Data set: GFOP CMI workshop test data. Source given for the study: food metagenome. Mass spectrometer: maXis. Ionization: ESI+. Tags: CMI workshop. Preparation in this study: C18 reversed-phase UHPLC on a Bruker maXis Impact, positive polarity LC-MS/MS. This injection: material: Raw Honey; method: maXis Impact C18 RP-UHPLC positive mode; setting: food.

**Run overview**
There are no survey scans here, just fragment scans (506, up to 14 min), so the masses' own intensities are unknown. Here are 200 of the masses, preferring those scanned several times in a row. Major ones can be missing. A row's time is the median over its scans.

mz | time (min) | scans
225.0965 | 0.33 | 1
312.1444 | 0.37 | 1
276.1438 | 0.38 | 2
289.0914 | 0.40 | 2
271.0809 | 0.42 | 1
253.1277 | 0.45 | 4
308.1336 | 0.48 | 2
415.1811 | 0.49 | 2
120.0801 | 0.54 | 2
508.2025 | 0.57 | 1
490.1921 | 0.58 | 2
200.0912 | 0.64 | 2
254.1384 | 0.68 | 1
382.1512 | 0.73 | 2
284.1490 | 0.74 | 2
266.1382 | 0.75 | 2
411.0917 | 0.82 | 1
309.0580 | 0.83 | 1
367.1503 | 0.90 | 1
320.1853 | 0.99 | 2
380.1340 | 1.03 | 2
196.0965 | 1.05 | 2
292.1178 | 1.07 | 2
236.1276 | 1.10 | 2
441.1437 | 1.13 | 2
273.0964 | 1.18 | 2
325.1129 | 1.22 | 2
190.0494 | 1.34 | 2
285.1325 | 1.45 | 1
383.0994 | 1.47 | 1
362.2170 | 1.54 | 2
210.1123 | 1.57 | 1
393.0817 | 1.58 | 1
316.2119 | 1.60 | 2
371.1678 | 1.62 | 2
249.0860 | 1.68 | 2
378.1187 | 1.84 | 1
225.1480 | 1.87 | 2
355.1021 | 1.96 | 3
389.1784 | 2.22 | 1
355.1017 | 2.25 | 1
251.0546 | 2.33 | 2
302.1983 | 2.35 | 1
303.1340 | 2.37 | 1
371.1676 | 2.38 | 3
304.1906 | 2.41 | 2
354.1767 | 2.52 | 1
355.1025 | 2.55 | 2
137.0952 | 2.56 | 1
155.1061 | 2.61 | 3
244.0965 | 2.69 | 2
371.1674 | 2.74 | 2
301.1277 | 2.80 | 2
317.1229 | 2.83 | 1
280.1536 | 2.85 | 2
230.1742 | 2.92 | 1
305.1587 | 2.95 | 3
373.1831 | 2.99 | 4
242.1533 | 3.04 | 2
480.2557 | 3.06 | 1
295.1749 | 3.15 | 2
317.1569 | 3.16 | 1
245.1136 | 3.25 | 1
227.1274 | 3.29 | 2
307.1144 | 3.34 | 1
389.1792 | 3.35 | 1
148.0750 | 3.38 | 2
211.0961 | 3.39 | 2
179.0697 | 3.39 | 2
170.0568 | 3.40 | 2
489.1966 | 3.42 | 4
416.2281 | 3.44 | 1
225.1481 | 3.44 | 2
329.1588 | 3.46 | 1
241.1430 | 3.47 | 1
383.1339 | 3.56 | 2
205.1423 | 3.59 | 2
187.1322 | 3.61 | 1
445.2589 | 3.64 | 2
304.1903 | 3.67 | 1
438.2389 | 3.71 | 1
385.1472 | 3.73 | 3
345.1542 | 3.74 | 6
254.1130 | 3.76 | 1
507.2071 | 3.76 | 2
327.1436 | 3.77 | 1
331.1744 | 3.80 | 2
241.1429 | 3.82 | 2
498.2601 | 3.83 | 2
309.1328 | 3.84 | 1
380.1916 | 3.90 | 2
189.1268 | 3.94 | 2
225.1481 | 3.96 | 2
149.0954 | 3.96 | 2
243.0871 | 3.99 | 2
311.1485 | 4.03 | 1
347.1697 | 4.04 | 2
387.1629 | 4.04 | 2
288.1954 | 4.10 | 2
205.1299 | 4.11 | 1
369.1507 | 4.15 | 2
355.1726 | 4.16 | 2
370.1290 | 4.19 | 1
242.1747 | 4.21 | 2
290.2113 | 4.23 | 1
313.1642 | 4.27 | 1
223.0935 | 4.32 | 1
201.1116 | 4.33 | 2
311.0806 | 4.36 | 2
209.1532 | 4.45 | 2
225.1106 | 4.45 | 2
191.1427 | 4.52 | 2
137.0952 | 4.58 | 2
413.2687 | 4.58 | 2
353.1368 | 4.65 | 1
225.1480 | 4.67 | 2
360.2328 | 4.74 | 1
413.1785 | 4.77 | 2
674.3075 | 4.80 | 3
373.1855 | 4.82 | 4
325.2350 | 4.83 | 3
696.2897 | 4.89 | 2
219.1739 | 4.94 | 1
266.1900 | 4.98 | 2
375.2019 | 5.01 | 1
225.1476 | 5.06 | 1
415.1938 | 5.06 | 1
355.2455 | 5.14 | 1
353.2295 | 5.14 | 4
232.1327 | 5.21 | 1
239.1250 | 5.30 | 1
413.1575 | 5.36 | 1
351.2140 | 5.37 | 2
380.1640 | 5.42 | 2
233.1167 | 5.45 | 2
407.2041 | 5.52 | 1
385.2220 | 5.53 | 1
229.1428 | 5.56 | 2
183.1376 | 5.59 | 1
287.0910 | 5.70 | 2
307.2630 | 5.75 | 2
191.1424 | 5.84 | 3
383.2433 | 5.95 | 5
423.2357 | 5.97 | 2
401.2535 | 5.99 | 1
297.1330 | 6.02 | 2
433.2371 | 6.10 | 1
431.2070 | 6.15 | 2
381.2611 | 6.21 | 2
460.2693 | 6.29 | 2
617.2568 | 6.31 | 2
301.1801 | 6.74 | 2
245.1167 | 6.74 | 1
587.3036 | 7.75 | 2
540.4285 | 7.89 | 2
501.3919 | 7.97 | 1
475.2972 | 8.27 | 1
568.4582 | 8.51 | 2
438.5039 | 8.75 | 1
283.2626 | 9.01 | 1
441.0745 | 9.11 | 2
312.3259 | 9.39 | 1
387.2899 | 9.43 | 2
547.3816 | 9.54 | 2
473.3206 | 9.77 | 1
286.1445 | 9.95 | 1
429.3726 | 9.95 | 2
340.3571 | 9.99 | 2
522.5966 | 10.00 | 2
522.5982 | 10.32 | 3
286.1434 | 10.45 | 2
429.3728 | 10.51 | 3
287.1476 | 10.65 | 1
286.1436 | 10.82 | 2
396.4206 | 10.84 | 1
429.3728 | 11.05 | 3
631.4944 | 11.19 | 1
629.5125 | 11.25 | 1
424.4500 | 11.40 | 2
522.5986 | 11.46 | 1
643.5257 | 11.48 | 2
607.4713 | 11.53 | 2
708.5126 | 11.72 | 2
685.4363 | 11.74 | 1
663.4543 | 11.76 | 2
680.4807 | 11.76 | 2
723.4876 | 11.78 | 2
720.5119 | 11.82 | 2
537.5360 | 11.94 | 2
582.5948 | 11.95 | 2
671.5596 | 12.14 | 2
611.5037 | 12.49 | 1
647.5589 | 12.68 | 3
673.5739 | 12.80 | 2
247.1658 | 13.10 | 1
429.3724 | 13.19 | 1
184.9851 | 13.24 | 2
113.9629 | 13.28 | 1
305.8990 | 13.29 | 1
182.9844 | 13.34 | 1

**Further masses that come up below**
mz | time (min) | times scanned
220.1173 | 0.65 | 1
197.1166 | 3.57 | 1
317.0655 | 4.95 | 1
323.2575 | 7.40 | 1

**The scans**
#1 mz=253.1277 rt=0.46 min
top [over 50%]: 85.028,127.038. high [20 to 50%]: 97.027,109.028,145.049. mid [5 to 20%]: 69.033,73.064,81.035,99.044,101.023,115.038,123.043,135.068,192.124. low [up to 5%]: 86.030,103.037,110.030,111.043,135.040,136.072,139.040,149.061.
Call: Likely formula C10H20O7 ([M+H]+, ion C10H21O7+). Estimated probability 0.94.
Assigned peaks:
  69.033: C4H5O+
  73.064: C4H9O+
  85.028: C4H5O2+
  97.027: C5H5O2+
  99.044: C5H7O2+
  101.023: C4H5O3+
  109.028: C6H5O2+
  111.043: C6H7O2+
  115.038: C5H7O3+
  123.043: C7H7O2+
  127.038: C6H7O3+

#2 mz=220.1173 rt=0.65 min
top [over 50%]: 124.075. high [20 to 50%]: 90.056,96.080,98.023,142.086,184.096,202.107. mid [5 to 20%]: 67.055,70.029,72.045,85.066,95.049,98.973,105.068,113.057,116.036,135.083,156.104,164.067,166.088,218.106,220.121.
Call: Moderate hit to pantothenic acid, CC(C)(CO)C(O)C(=O)NCCC(=O)O; C9H17NO5 as [M+H]+. The formula is firmer than the structure. Belongs to Organic oxygen compounds / Organooxygen compounds.
Assigned peaks:
  67.055: C5H7+
  70.029: C3H4NO+
  95.049: C6H7O+
  96.080: C6H10N+
  98.023: C4H4NO2+
  124.075: C7H10NO+
  142.086: C7H12NO2+ (loss of C2H6O3)
  184.096: C9H14NO3+ (loss of 2 H2O)
  202.107: C9H16NO4+ (loss of H2O)

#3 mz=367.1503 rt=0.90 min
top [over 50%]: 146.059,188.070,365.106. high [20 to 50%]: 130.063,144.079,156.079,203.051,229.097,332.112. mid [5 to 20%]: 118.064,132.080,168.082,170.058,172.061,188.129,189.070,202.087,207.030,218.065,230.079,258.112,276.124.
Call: [M+H]+ of C17H22N2O7; best candidate, uncertain: 1-beta-D-Glucopyranosyl-L-tryptophan, NC(Cc1cn(C2OC(CO)C(O)C(O)C2O)c2ccccc12)C(=O)O. Estimated probability 0.68. Likely class: Nucleoside and nucleotide analogues.
Assigned peaks:
  118.064: C8H8N+
  132.080: C9H10N+
  144.079: C10H10N+
  146.059: C9H8NO+
  156.079: C11H10N+
  172.061: C10H8N2O+•
  188.070: C11H10NO2+
  188.129: C12H16N2+•
  189.070: C15H9+
  218.065: C8H12NO6+
  229.097: C13H13N2O2+
  230.079: C13H12NO3+
  258.112: C15H16NO3+
  332.112: C17H18NO6+ (loss of H2O + NH3)
Possible structures for C17H22N2O7 [M+H]+ (probability):
  68% 1-beta-D-Glucopyranosyl-L-tryptophan, NC(Cc1cn(C2OC(CO)C(O)C(O)C2O)c2ccccc12)C(=O)O
  9% Tryptophan 2-C-mannoside, NC(Cc1c(C2OC(CO)C(O)C(O)C2O)[nH]c2ccccc12)C(=O)O
  23% other

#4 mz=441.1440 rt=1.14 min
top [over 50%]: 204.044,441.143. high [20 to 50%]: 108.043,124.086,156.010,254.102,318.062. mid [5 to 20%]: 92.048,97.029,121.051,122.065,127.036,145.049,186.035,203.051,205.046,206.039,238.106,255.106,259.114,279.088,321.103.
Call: Likely Cc1cc(C)nc(NS(=O)(=O)c2ccc(NC3OC(CO)C(O)C(O)C3O)cc2)n1 (C18H24N4O7S, [M+H]+). Estimated probability 0.75. Likely class: Benzene and substituted derivatives.
Assigned peaks:
  97.029: C5H5O2+
  108.043: C6H6NO+
  121.051: C5H5N4+
  124.086: C6H10N3+ from *Nc1nc(C)cc(C)n1
  145.049: C6H9O4+
  156.010: C6H6NO2S+
  203.051: C12H11OS+
  206.039: C5H8N3O6+
  238.106: C12H16NO4+
  254.102: C12H16NO5+ from *c1ccc(NC2OC(CO)C(O)C(O)C2O)cc1
  259.114: C16H19OS+
  318.062: C12H16NO7S+ from *S(=O)(=O)c1ccc(NC2OC(CO)C(O)C(O)C2O)cc1
  441.143: precursor
Possible structures for C18H24N4O7S [M+H]+ (probability):
  75% Cc1cc(C)nc(NS(=O)(=O)c2ccc(NC3OC(CO)C(O)C(O)C3O)cc2)n1
  25% other

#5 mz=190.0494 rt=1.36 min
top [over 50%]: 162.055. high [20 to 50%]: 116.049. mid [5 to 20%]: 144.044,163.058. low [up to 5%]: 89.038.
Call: C10H7NO3, seen as [M+H]+. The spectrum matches Kynurenic acid, O=C(O)c1cc(=O)c2ccccc2[nH]1 (MSI level 2). The spectrum does not separate it from 1-oxo-1,2-dihydroisoquinoline-3-carboxylic acid (O=C(O)c1cc2ccccc2c(=O)[nH]1). Class: Organoheterocyclic compounds / Quinolines and derivatives.
Assigned peaks:
  89.038: C7H5+
  116.049: C8H6N+ (loss of C2H2O3)
  144.044: C9H6NO+ (loss of CH2O2)
  162.055: C9H8NO2+ (loss of CO)

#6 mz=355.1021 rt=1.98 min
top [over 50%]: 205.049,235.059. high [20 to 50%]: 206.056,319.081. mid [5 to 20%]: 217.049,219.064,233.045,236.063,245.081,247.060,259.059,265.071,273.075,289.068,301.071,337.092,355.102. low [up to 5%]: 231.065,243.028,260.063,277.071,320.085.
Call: [M+H]+ of C16H18O9; a weak lead is Biflorin, Cc1cc(=O)c2c(O)c(C3OC(CO)C(O)C(O)C3O)c(O)cc2o1 or something close to it. Estimated probability 0.52.
Assigned peaks:
  205.049: C11H9O4+
  206.056: C11H10O4+•
  217.049: C12H9O4+
  219.064: C12H11O4+
  233.045: C12H9O5+
  235.059: C12H11O5+
  245.081: C14H13O4+
  247.060: C13H11O5+
  259.059: C14H11O5+
  265.071: C13H13O6+ (loss of C3H6O3)
  273.075: C15H13O5+
  289.068: C15H13O6+
  301.071: C16H13O6+ (loss of 3 H2O)
  319.081: C16H15O7+ (loss of 2 H2O)
  337.092: C16H17O8+ (loss of H2O)
  355.102: precursor
Possible structures for C16H18O9 [M+H]+ (probability):
  24% Biflorin, Cc1cc(=O)c2c(O)c(C3OC(CO)C(O)C(O)C3O)c(O)cc2o1
  21% Isobiflorin, Cc1cc(=O)c2c(O)cc(O)c(C3OC(CO)C(O)C(O)C3O)c2o1
  55% other

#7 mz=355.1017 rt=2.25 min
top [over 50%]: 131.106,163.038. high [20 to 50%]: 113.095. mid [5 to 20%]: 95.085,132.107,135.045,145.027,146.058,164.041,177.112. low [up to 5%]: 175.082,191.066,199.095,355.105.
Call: [M+H]+ of C16H18O9; probably Chlorogenic Acid, O=C(C=Cc1ccc(O)c(O)c1)OC1CC(O)(C(=O)O)CC(O)C1O or a near isomer. Estimated probability 0.77.
Assigned peaks:
  95.085: C7H11+
  113.095: C7H13O+
  145.027: C9H5O2+
  163.038: C9H7O3+
  199.095: C10H15O4+
Possible structures for C16H18O9 [M+H]+ (probability):
  47% Chlorogenic Acid, O=C(C=Cc1ccc(O)c(O)c1)OC1CC(O)(C(=O)O)CC(O)C1O
  20% 1-Caffeoylquinic acid, O=C(C=Cc1ccc(O)c(O)c1)OC1(C(=O)O)CC(O)C(O)C(O)C1
  9% Cryptochlorogenic acid, O=C(C=Cc1ccc(O)c(O)c1)OC1C(O)CC(O)(C(=O)O)CC1O
  4% O=C(C=Cc1ccc(O)c(O)c1)OC(=O)C1(O)CC(O)C(O)C(O)C1
  20% other

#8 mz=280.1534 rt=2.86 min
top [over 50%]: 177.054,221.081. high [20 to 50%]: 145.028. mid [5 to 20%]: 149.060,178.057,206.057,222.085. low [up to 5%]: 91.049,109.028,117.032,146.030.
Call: [M]+ of C15H22NO4; a weak lead is Feruloylcholine, COc1cc(C=CC(=O)OCC[N+](C)(C)C)ccc1O or something close to it. Estimated probability 0.53. Likely class: Cinnamic acids and derivatives.
Assigned peaks:
  109.028: C6H5O2+
  117.032: C8H5O+
  145.028: C9H5O2+
  149.060: C9H9O2+
  177.054: C10H9O3+
  206.057: C11H10O4+•
  221.081: C12H13O4+ (loss of C3H9N)
Possible structures for C15H22NO4 [M]+ (probability):
  45% Feruloylcholine, COc1cc(C=CC(=O)OCC[N+](C)(C)C)ccc1O
  5% COc1ccc(C=CC(=O)OCC[N+](C)(C)C)cc1O
  50% other

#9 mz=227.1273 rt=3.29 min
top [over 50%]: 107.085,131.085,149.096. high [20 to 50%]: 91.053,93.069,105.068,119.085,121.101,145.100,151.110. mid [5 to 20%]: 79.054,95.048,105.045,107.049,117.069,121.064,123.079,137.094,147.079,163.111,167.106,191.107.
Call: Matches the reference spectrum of 12-hydroxyjasmonic acid. Formula C12H18O4, ion [M+H]+, structure C(O)CC=CCC1C(=O)CCC1CC(=O)O. Compound class: Lipids and lipid-like molecules > Fatty Acyls.
Assigned peaks:
  79.054: C6H7+
  91.053: C7H7+
  93.069: C7H9+
  95.048: C6H7O+
  105.068: C8H9+
  107.049: C7H7O+
  107.085: C8H11+
  117.069: C9H9+
  119.085: C9H11+
  121.064: C8H9O+
  121.101: C9H13+
  123.079: C8H11O+
  131.085: C10H11+
  145.100: C11H13+
  149.096: C10H13O+ (loss of C2H6O3)
  163.111: C11H15O+ (loss of CH2O2 + H2O)
  167.106: C10H15O2+ from *C1CCC(=O)C1CC=CCCO
  191.107: C12H15O2+ (loss of 2 H2O)

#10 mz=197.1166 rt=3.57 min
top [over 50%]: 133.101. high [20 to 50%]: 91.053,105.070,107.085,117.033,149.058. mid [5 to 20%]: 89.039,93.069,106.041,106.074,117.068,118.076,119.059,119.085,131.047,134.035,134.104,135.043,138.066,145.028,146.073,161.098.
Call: Formula C11H16O3, ion [M+H]+. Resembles Loliolide (CC1(C)CC(O)CC2(C)OC(=O)C=C12) but not peak for peak; possibly an isomer. (Organoheterocyclic compounds > Benzofurans).
Assigned peaks:
  91.053: C7H7+
  93.069: C7H9+
  105.070: C8H9+ (loss of C3H8O3)
  107.085: C8H11+ (loss of C3H6O3)
  117.068: C9H9+
  119.085: C9H11+ (loss of C2H6O3)
  133.101: C10H13+ (loss of CH2O2 + H2O)

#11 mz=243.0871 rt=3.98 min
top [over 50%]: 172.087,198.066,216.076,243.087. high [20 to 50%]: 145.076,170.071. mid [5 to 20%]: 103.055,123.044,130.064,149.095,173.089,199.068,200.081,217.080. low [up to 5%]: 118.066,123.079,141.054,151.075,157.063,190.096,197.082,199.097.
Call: [M+H]+ of lumichrome (C12H10N4O2); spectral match. Cc1cc2nc3[nH]c(=O)[nH]c(=O)c3nc2cc1C. Belongs to Organoheterocyclic compounds / Pteridines and derivatives.
Assigned peaks:
  103.055: C8H7+
  130.064: C9H8N+
  145.076: C9H9N2+ (loss of C3H2N2O2)
  170.071: C10H8N3+ (loss of C2H3NO2)
  172.087: C10H10N3+ (loss of C2HNO2)
  197.082: C11H9N4+ (loss of CH2O2)
  198.066: C11H8N3O+ (loss of CH3NO)
  199.097: C11H11N4+ (loss of CO2)
  200.081: C11H10N3O+ (loss of HNCO)
  216.076: C11H10N3O2+ (loss of HCN)
  243.087: precursor

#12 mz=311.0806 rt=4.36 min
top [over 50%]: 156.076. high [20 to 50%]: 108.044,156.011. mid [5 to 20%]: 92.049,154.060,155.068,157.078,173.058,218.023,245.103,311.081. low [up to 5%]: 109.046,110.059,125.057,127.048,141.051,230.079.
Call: Likely Sulfadimethoxine, COc1cc(NS(=O)(=O)c2ccc(N)cc2)nc(OC)n1 (C12H14N4O4S, [M+H]+). Estimated probability 0.79. Likely class: Benzene and substituted derivatives.
Assigned peaks:
  92.049: C6H6N+ from *c1ccc(N)cc1
  108.044: C6H6NO+
  154.060: C6H8N3O2+ from *Nc1cc(OC)nc(OC)n1
  156.011: C6H6NO2S+ from *S(=O)(=O)c1ccc(N)cc1
  156.076: C6H10N3O2+ from *Nc1cc(OC)nc(OC)n1
  218.023: C6H8N3O4S+ from *S(=O)(=O)Nc1cc(OC)nc(OC)n1
  245.103: C12H13N4O2+ (loss of H2O2S)
  311.081: precursor
Possible structures for C12H14N4O4S [M+H]+ (probability):
  79% Sulfadimethoxine, COc1cc(NS(=O)(=O)c2ccc(N)cc2)nc(OC)n1
  9% sulphamoprine, COc1cc(OC)nc(NS(=O)(=O)c2ccc(N)cc2)n1
  5% Sulfadoxine, COc1ncnc(NS(=O)(=O)c2ccc(N)cc2)c1OC
  7% other

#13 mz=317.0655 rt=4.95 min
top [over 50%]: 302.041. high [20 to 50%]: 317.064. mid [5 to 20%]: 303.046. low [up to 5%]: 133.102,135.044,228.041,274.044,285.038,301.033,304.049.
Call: [M+H]+ of 3-O-methylquercetin (C16H12O7); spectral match. COc1c(-c2ccc(O)c(O)c2)oc2cc(O)cc(O)c2c1=O The spectrum does not separate it from 6-Methoxyluteolin (COc1c(O)cc2oc(-c3ccc(O)c(O)c3)cc(=O)c2c1O). Class: Flavonoids.
Assigned peaks:
  301.033: C15H9O7+ (loss of CH4)
  302.041: C15H10O7+•
  317.064: precursor

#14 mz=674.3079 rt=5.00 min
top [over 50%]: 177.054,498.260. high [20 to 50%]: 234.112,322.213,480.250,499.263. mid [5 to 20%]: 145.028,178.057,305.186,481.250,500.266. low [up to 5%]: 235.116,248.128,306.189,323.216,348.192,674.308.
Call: [M+H]+ of C37H43N3O9; best candidate, uncertain: N(1),N(5),N(10)-triferuloyl spermidine, COc1cc(C=CC(=O)NCCCCN(CCCNC(=O)C=Cc2ccc(O)c(OC)c2)C(=O)C=Cc2ccc(O)c(OC)c2)ccc1O. Estimated probability 0.54. Likely class: Cinnamic acids and derivatives.
Assigned peaks:
  145.028: C9H5O2+
  177.054: C10H9O3+
  234.112: C13H16NO3+
  305.186: C17H25N2O3+
  674.308: precursor
Possible structures for C37H43N3O9 [M+H]+ (probability):
  54% N(1),N(5),N(10)-triferuloyl spermidine, COc1cc(C=CC(=O)NCCCCN(CCCNC(=O)C=Cc2ccc(O)c(OC)c2)C(=O)C=Cc2ccc(O)c(OC)c2)ccc1O
  4% COc1cc(C=CC(=O)C(CCCNCCCN)N(C(=O)C=Cc2ccc(O)c(OC)c2)C(=O)C=Cc2ccc(O)c(OC)c2)ccc1O
  42% other

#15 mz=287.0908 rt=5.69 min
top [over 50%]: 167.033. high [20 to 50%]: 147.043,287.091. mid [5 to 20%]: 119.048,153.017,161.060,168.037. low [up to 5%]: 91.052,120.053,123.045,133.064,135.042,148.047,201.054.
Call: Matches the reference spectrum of Sakuranetin. Formula C16H14O5, ion [M+H]+, structure COc1cc(O)c2c(c1)OC(c1ccc(O)cc1)CC2=O. Compound class: Phenylpropanoids and polyketides / Flavonoids.
Assigned peaks:
  119.048: C8H7O+
  147.043: C9H7O2+
  167.033: C8H7O4+
  287.091: precursor

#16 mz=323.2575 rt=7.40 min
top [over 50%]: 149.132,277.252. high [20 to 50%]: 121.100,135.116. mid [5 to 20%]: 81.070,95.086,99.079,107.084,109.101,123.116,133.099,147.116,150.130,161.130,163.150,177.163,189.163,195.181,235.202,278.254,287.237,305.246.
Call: Level 3: C20H34O3 | [M+H]+ | Imbricatolic Acid or isomer | C=C1CCC2C(C)(C(=O)O)CCCC2(C)C1CCC(C)CCO. (Lipids and lipid-like molecules > Prenol lipids).
Assigned peaks:
  81.070: C6H9+
  95.086: C7H11+
  107.084: C8H11+
  109.101: C8H13+
  121.100: C9H13+
  123.116: C9H15+
  135.116: C10H15+
  147.116: C11H15+
  149.132: C11H17+
  177.163: C13H21+
  189.163: C14H21+
  277.252: C19H33O+ (loss of CH2O2)
  305.246: C20H33O2+ (loss of H2O)

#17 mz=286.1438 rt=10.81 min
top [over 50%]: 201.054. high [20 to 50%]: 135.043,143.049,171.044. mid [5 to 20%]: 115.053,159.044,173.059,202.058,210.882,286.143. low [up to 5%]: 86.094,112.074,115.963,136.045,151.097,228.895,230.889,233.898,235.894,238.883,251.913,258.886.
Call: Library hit: Piperine; C17H19NO3; [M+H]+; O=C(C=CC=Cc1ccc2c(c1)OCO2)N1CCCCC1. Compound class: Alkaloids and derivatives.
Assigned peaks:
  135.043: C8H7O2+
  143.049: C10H7O+
  159.044: C10H7O2+
  171.044: C11H7O2+
  173.059: C11H9O2+ from *C=CC=Cc1ccc2c(c1)OCO2
  201.054: C12H9O3+ from *C(=O)C=CC=Cc1ccc2c(c1)OCO2
  286.143: precursor

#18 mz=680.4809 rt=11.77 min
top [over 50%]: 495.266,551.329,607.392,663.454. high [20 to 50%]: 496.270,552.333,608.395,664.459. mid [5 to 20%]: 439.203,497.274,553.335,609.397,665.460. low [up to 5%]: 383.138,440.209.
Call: Likely Tris(2,4-di-tert-butylphenyl)phosphate, CC(C)(C)c1ccc(OP(=O)(Oc2ccc(C(C)(C)C)cc2C(C)(C)C)Oc2ccc(C(C)(C)C)cc2C(C)(C)C)c(C(C)(C)C)c1 (C42H63O4P, [M+NH4]+). Estimated probability 0.80. Likely class: Organic phosphoric acids and derivatives.
Assigned peaks:
  439.203: C26H32O4P+
  495.266: C30H40O4P+
  551.329: C34H48O4P+
  663.454: C42H64O4P+ (loss of NH3)
Possible structures for C42H63O4P [M+NH4]+ (probability):
  80% Tris(2,4-di-tert-butylphenyl)phosphate, CC(C)(C)c1ccc(OP(=O)(Oc2ccc(C(C)(C)C)cc2C(C)(C)C)Oc2ccc(C(C)(C)C)cc2C(C)(C)C)c(C(C)(C)C)c1
  20% other

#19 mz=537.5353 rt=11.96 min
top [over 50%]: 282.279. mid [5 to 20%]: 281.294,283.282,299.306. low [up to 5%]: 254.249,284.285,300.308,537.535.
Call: [M+H]+ of C34H68N2O2; a weak lead is N-[2-(hexadecanoylamino)ethyl]hexadecanamide, CCCCCCCCCCCCCCCC(=O)NCCNC(=O)CCCCCCCCCCCCCCC or something close to it. Estimated probability 0.68. Likely class: Fatty Acyls.
Assigned peaks:
  281.294: C18H37N2+
  282.279: C18H36NO+
  299.306: C18H39N2O+
  537.535: precursor

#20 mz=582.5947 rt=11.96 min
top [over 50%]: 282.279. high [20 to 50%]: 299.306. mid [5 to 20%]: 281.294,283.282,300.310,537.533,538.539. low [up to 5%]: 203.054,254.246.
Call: [M+NH4]+ of C36H72N2O2; probably N-[2-(hexadecanoylamino)ethyl]octadecanamide, CCCCCCCCCCCCCCCCCC(=O)NCCNC(=O)CCCCCCCCCCCCCCC or a near isomer. Estimated probability 0.71.
Assigned peaks:
  281.294: C18H37N2+
  282.279: C18H36NO+
  299.306: C18H39N2O+
  537.533: C34H69N2O2+ (loss of C2H7N)

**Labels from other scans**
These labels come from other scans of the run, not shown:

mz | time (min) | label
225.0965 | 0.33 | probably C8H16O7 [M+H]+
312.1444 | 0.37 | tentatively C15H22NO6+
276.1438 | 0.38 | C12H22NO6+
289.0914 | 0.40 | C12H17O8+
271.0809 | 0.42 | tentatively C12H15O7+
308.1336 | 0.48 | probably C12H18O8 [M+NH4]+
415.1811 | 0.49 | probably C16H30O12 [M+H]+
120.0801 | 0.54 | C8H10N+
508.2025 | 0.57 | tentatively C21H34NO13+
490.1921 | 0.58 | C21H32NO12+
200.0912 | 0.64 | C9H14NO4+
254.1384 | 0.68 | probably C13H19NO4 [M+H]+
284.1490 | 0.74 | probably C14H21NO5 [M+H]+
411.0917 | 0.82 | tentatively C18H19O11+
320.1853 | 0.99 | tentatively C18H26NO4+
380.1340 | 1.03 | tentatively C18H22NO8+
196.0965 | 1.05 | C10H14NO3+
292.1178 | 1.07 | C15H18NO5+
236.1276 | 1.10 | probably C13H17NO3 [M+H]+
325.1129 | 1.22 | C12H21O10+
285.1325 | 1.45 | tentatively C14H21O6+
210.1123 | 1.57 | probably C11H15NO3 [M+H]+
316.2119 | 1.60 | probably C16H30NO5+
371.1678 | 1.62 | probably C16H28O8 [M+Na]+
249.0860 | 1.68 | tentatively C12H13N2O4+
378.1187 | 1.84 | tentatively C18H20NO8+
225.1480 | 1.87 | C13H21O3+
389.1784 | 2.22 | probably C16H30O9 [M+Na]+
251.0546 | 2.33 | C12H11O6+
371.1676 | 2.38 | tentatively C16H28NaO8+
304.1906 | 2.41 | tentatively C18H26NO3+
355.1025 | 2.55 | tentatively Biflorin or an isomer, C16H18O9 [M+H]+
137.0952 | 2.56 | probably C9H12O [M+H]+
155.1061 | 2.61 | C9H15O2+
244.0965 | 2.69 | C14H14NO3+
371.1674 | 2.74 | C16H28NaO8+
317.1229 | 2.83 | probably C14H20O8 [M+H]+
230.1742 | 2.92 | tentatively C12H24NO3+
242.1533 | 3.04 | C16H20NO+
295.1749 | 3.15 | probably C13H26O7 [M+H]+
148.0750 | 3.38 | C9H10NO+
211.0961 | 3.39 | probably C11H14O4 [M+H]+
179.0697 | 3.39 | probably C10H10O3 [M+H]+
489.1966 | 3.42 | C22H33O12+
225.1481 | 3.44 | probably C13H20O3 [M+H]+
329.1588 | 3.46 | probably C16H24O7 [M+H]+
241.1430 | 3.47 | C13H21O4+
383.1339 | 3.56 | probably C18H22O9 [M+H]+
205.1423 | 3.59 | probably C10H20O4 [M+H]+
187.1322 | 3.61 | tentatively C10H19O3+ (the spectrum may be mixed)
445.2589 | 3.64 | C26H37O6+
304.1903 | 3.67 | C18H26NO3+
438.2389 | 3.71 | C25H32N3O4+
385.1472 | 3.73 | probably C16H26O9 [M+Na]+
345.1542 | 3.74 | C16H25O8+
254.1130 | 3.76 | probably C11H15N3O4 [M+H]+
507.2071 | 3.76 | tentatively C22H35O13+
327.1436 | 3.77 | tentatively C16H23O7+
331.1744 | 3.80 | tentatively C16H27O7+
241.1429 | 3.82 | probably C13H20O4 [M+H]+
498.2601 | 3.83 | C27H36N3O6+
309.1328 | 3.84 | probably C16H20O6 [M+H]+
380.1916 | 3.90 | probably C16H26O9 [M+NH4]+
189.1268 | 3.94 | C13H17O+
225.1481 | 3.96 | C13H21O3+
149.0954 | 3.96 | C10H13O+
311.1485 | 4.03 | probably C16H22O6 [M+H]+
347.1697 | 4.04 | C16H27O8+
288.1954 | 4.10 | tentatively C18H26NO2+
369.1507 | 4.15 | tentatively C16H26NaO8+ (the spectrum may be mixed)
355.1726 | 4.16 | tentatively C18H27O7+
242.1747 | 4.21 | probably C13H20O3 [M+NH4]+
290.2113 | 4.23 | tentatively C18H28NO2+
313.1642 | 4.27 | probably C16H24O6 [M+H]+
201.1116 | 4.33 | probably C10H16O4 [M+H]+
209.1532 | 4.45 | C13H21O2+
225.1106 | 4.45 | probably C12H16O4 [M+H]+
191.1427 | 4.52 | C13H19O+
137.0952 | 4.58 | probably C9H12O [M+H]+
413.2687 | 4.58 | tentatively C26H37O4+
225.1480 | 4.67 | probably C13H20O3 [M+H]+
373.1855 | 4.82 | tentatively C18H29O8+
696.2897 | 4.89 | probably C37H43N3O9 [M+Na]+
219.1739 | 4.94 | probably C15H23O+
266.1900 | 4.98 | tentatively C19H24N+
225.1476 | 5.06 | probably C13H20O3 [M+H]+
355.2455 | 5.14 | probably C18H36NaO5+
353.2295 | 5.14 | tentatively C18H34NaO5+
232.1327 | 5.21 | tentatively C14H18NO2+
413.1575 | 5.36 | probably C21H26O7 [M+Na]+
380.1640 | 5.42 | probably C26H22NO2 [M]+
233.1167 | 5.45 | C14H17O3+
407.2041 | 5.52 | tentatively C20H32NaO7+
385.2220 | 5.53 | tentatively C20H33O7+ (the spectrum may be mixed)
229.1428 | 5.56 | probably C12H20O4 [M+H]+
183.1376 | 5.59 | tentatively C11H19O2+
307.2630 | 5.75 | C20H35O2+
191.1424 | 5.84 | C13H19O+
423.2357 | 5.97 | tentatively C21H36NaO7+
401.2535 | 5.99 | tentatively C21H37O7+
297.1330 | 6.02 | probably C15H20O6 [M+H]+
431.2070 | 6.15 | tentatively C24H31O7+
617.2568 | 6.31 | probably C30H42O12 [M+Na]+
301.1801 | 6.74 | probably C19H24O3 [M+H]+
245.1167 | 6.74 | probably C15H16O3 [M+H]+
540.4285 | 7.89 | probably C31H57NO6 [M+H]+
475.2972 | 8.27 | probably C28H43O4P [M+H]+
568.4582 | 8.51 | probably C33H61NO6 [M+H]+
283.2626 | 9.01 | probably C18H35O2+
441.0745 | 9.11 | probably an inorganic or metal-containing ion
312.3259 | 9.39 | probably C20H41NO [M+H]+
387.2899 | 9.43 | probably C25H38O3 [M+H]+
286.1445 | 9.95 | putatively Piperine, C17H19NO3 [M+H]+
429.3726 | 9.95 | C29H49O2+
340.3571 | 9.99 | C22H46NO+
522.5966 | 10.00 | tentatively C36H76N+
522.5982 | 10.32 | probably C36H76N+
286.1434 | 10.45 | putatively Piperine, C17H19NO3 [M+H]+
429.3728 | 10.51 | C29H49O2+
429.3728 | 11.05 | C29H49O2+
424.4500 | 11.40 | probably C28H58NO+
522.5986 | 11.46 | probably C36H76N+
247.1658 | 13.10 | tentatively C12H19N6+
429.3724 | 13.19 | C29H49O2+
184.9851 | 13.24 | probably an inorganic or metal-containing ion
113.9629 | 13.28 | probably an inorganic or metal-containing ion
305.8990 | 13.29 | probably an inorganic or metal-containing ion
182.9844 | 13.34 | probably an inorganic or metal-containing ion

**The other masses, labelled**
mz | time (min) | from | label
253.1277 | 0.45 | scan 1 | probably C10H20O7 [M+H]+
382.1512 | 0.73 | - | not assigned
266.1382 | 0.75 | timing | probably [M+H-H2O]+ of the molecule that gives 284.1490 (C14H21NO5)
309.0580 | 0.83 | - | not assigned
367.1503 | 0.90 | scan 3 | tentatively 1-beta-D-Glucopyranosyl-L-tryptophan, C17H22N2O7 [M+H]+
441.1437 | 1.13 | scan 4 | likely Cc1cc(C)nc(NS(=O)(=O)c2ccc(NC3OC(CO)C(O)C(O)C3O)cc2)n1, C18H24N4O7S [M+H]+
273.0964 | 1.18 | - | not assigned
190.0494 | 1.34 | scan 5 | putatively Kynurenic acid or an isomer, C10H7NO3 [M+H]+
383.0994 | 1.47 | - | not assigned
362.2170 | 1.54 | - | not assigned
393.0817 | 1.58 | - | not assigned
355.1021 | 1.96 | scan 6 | tentatively Biflorin or an isomer, C16H18O9 [M+H]+
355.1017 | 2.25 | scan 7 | likely Chlorogenic Acid or an isomer, C16H18O9 [M+H]+
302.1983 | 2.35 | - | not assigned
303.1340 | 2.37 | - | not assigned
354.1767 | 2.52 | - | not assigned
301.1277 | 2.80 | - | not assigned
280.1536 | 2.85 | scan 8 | tentatively Feruloylcholine or an isomer, C15H22NO4 [M]+
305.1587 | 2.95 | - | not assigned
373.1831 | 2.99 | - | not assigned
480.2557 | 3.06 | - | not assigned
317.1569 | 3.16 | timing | probably [M+Na]+ of the molecule that gives 295.1749 (C13H26O7)
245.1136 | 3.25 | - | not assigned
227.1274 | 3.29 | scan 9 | putatively 12-hydroxyjasmonic acid, C12H18O4 [M+H]+
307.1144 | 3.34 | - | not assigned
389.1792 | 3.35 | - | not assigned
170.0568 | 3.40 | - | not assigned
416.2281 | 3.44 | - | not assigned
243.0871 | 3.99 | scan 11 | putatively lumichrome, C12H10N4O2 [M+H]+
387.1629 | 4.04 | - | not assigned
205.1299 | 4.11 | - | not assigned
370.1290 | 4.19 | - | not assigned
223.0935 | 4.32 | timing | probably [M+Na]+ of the molecule that gives 201.1116 (C10H16O4)
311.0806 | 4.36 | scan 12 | likely Sulfadimethoxine, C12H14N4O4S [M+H]+, often an added standard
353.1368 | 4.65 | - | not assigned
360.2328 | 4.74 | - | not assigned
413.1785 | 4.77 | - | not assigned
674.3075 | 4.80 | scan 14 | tentatively N(1),N(5),N(10)-triferuloyl spermidine, C37H43N3O9 [M+H]+
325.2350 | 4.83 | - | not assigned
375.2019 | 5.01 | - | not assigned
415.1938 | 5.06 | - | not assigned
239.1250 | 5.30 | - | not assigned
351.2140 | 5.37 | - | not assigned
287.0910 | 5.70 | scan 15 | putatively Sakuranetin, C16H14O5 [M+H]+
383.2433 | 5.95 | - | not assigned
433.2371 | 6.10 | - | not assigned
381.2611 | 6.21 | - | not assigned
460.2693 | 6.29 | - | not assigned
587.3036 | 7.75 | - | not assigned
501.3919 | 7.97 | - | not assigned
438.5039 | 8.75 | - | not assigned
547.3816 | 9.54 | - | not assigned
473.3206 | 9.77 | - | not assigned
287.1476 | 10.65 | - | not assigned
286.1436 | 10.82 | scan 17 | putatively Piperine, C17H19NO3 [M+H]+
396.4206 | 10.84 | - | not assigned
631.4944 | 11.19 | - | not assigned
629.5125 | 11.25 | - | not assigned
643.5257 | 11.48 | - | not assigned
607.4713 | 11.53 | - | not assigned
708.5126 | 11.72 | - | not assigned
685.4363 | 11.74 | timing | probably [M+Na]+ of the molecule that gives 680.4807 (likely Tris(2,4-di-tert-butylphenyl)phosphate), usually a lab contaminant
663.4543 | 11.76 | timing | probably [M+H]+ of the molecule that gives 680.4807 (likely Tris(2,4-di-tert-butylphenyl)phosphate), usually a lab contaminant
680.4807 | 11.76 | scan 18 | likely Tris(2,4-di-tert-butylphenyl)phosphate, C42H63O4P [M+NH4]+, usually a lab contaminant
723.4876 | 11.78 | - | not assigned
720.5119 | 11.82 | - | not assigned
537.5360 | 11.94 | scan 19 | tentatively N-[2-(hexadecanoylamino)ethyl]hexadecanamide or an isomer, C34H68N2O2 [M+H]+, usually a lab contaminant
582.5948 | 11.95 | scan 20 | likely N-[2-(hexadecanoylamino)ethyl]octadecanamide or an isomer, C36H72N2O2 [M+NH4]+, usually a lab contaminant
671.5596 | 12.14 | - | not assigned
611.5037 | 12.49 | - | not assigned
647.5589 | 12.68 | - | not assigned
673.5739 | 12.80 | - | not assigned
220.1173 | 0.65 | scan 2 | tentatively pantothenic acid or an isomer, C9H17NO5 [M+H]+
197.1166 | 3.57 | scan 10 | tentatively Loliolide or an isomer, C11H16O3 [M+H]+
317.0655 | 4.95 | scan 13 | putatively 3-O-methylquercetin or an isomer, C16H12O7 [M+H]+
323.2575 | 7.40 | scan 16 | tentatively Imbricatolic Acid or an isomer, C20H34O3 [M+H]+

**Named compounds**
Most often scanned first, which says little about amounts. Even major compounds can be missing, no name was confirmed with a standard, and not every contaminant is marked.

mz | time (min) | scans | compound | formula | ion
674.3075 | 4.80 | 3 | tentatively N(1),N(5),N(10)-triferuloyl spermidine | C37H43N3O9 | [M+H]+
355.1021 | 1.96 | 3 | tentatively Biflorin or an isomer | C16H18O9 | [M+H]+
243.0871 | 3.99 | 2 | putatively lumichrome | C12H10N4O2 | [M+H]+
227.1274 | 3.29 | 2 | putatively 12-hydroxyjasmonic acid | C12H18O4 | [M+H]+
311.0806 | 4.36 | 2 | likely Sulfadimethoxine, often an added standard | C12H14N4O4S | [M+H]+
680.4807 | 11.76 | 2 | likely Tris(2,4-di-tert-butylphenyl)phosphate, usually a lab contaminant | C42H63O4P | [M+NH4]+
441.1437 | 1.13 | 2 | likely Cc1cc(C)nc(NS(=O)(=O)c2ccc(NC3OC(CO)C(O)C(O)C3O)cc2)n1 | C18H24N4O7S | [M+H]+
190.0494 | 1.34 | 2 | putatively Kynurenic acid or an isomer | C10H7NO3 | [M+H]+
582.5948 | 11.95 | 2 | likely N-[2-(hexadecanoylamino)ethyl]octadecanamide or an isomer, usually a lab contaminant | C36H72N2O2 | [M+NH4]+
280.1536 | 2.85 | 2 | tentatively Feruloylcholine or an isomer | C15H22NO4 | [M]+
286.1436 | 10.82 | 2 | putatively Piperine | C17H19NO3 | [M+H]+
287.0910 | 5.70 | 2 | putatively Sakuranetin | C16H14O5 | [M+H]+
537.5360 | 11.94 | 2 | tentatively N-[2-(hexadecanoylamino)ethyl]hexadecanamide or an isomer, usually a lab contaminant | C34H68N2O2 | [M+H]+
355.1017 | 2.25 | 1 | likely Chlorogenic Acid or an isomer | C16H18O9 | [M+H]+
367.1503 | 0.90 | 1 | tentatively 1-beta-D-Glucopyranosyl-L-tryptophan | C17H22N2O7 | [M+H]+
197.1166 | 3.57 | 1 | tentatively Loliolide or an isomer | C11H16O3 | [M+H]+
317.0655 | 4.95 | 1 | putatively 3-O-methylquercetin or an isomer | C16H12O7 | [M+H]+
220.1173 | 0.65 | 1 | tentatively pantothenic acid or an isomer | C9H17NO5 | [M+H]+
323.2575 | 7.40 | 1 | tentatively Imbricatolic Acid or an isomer | C20H34O3 | [M+H]+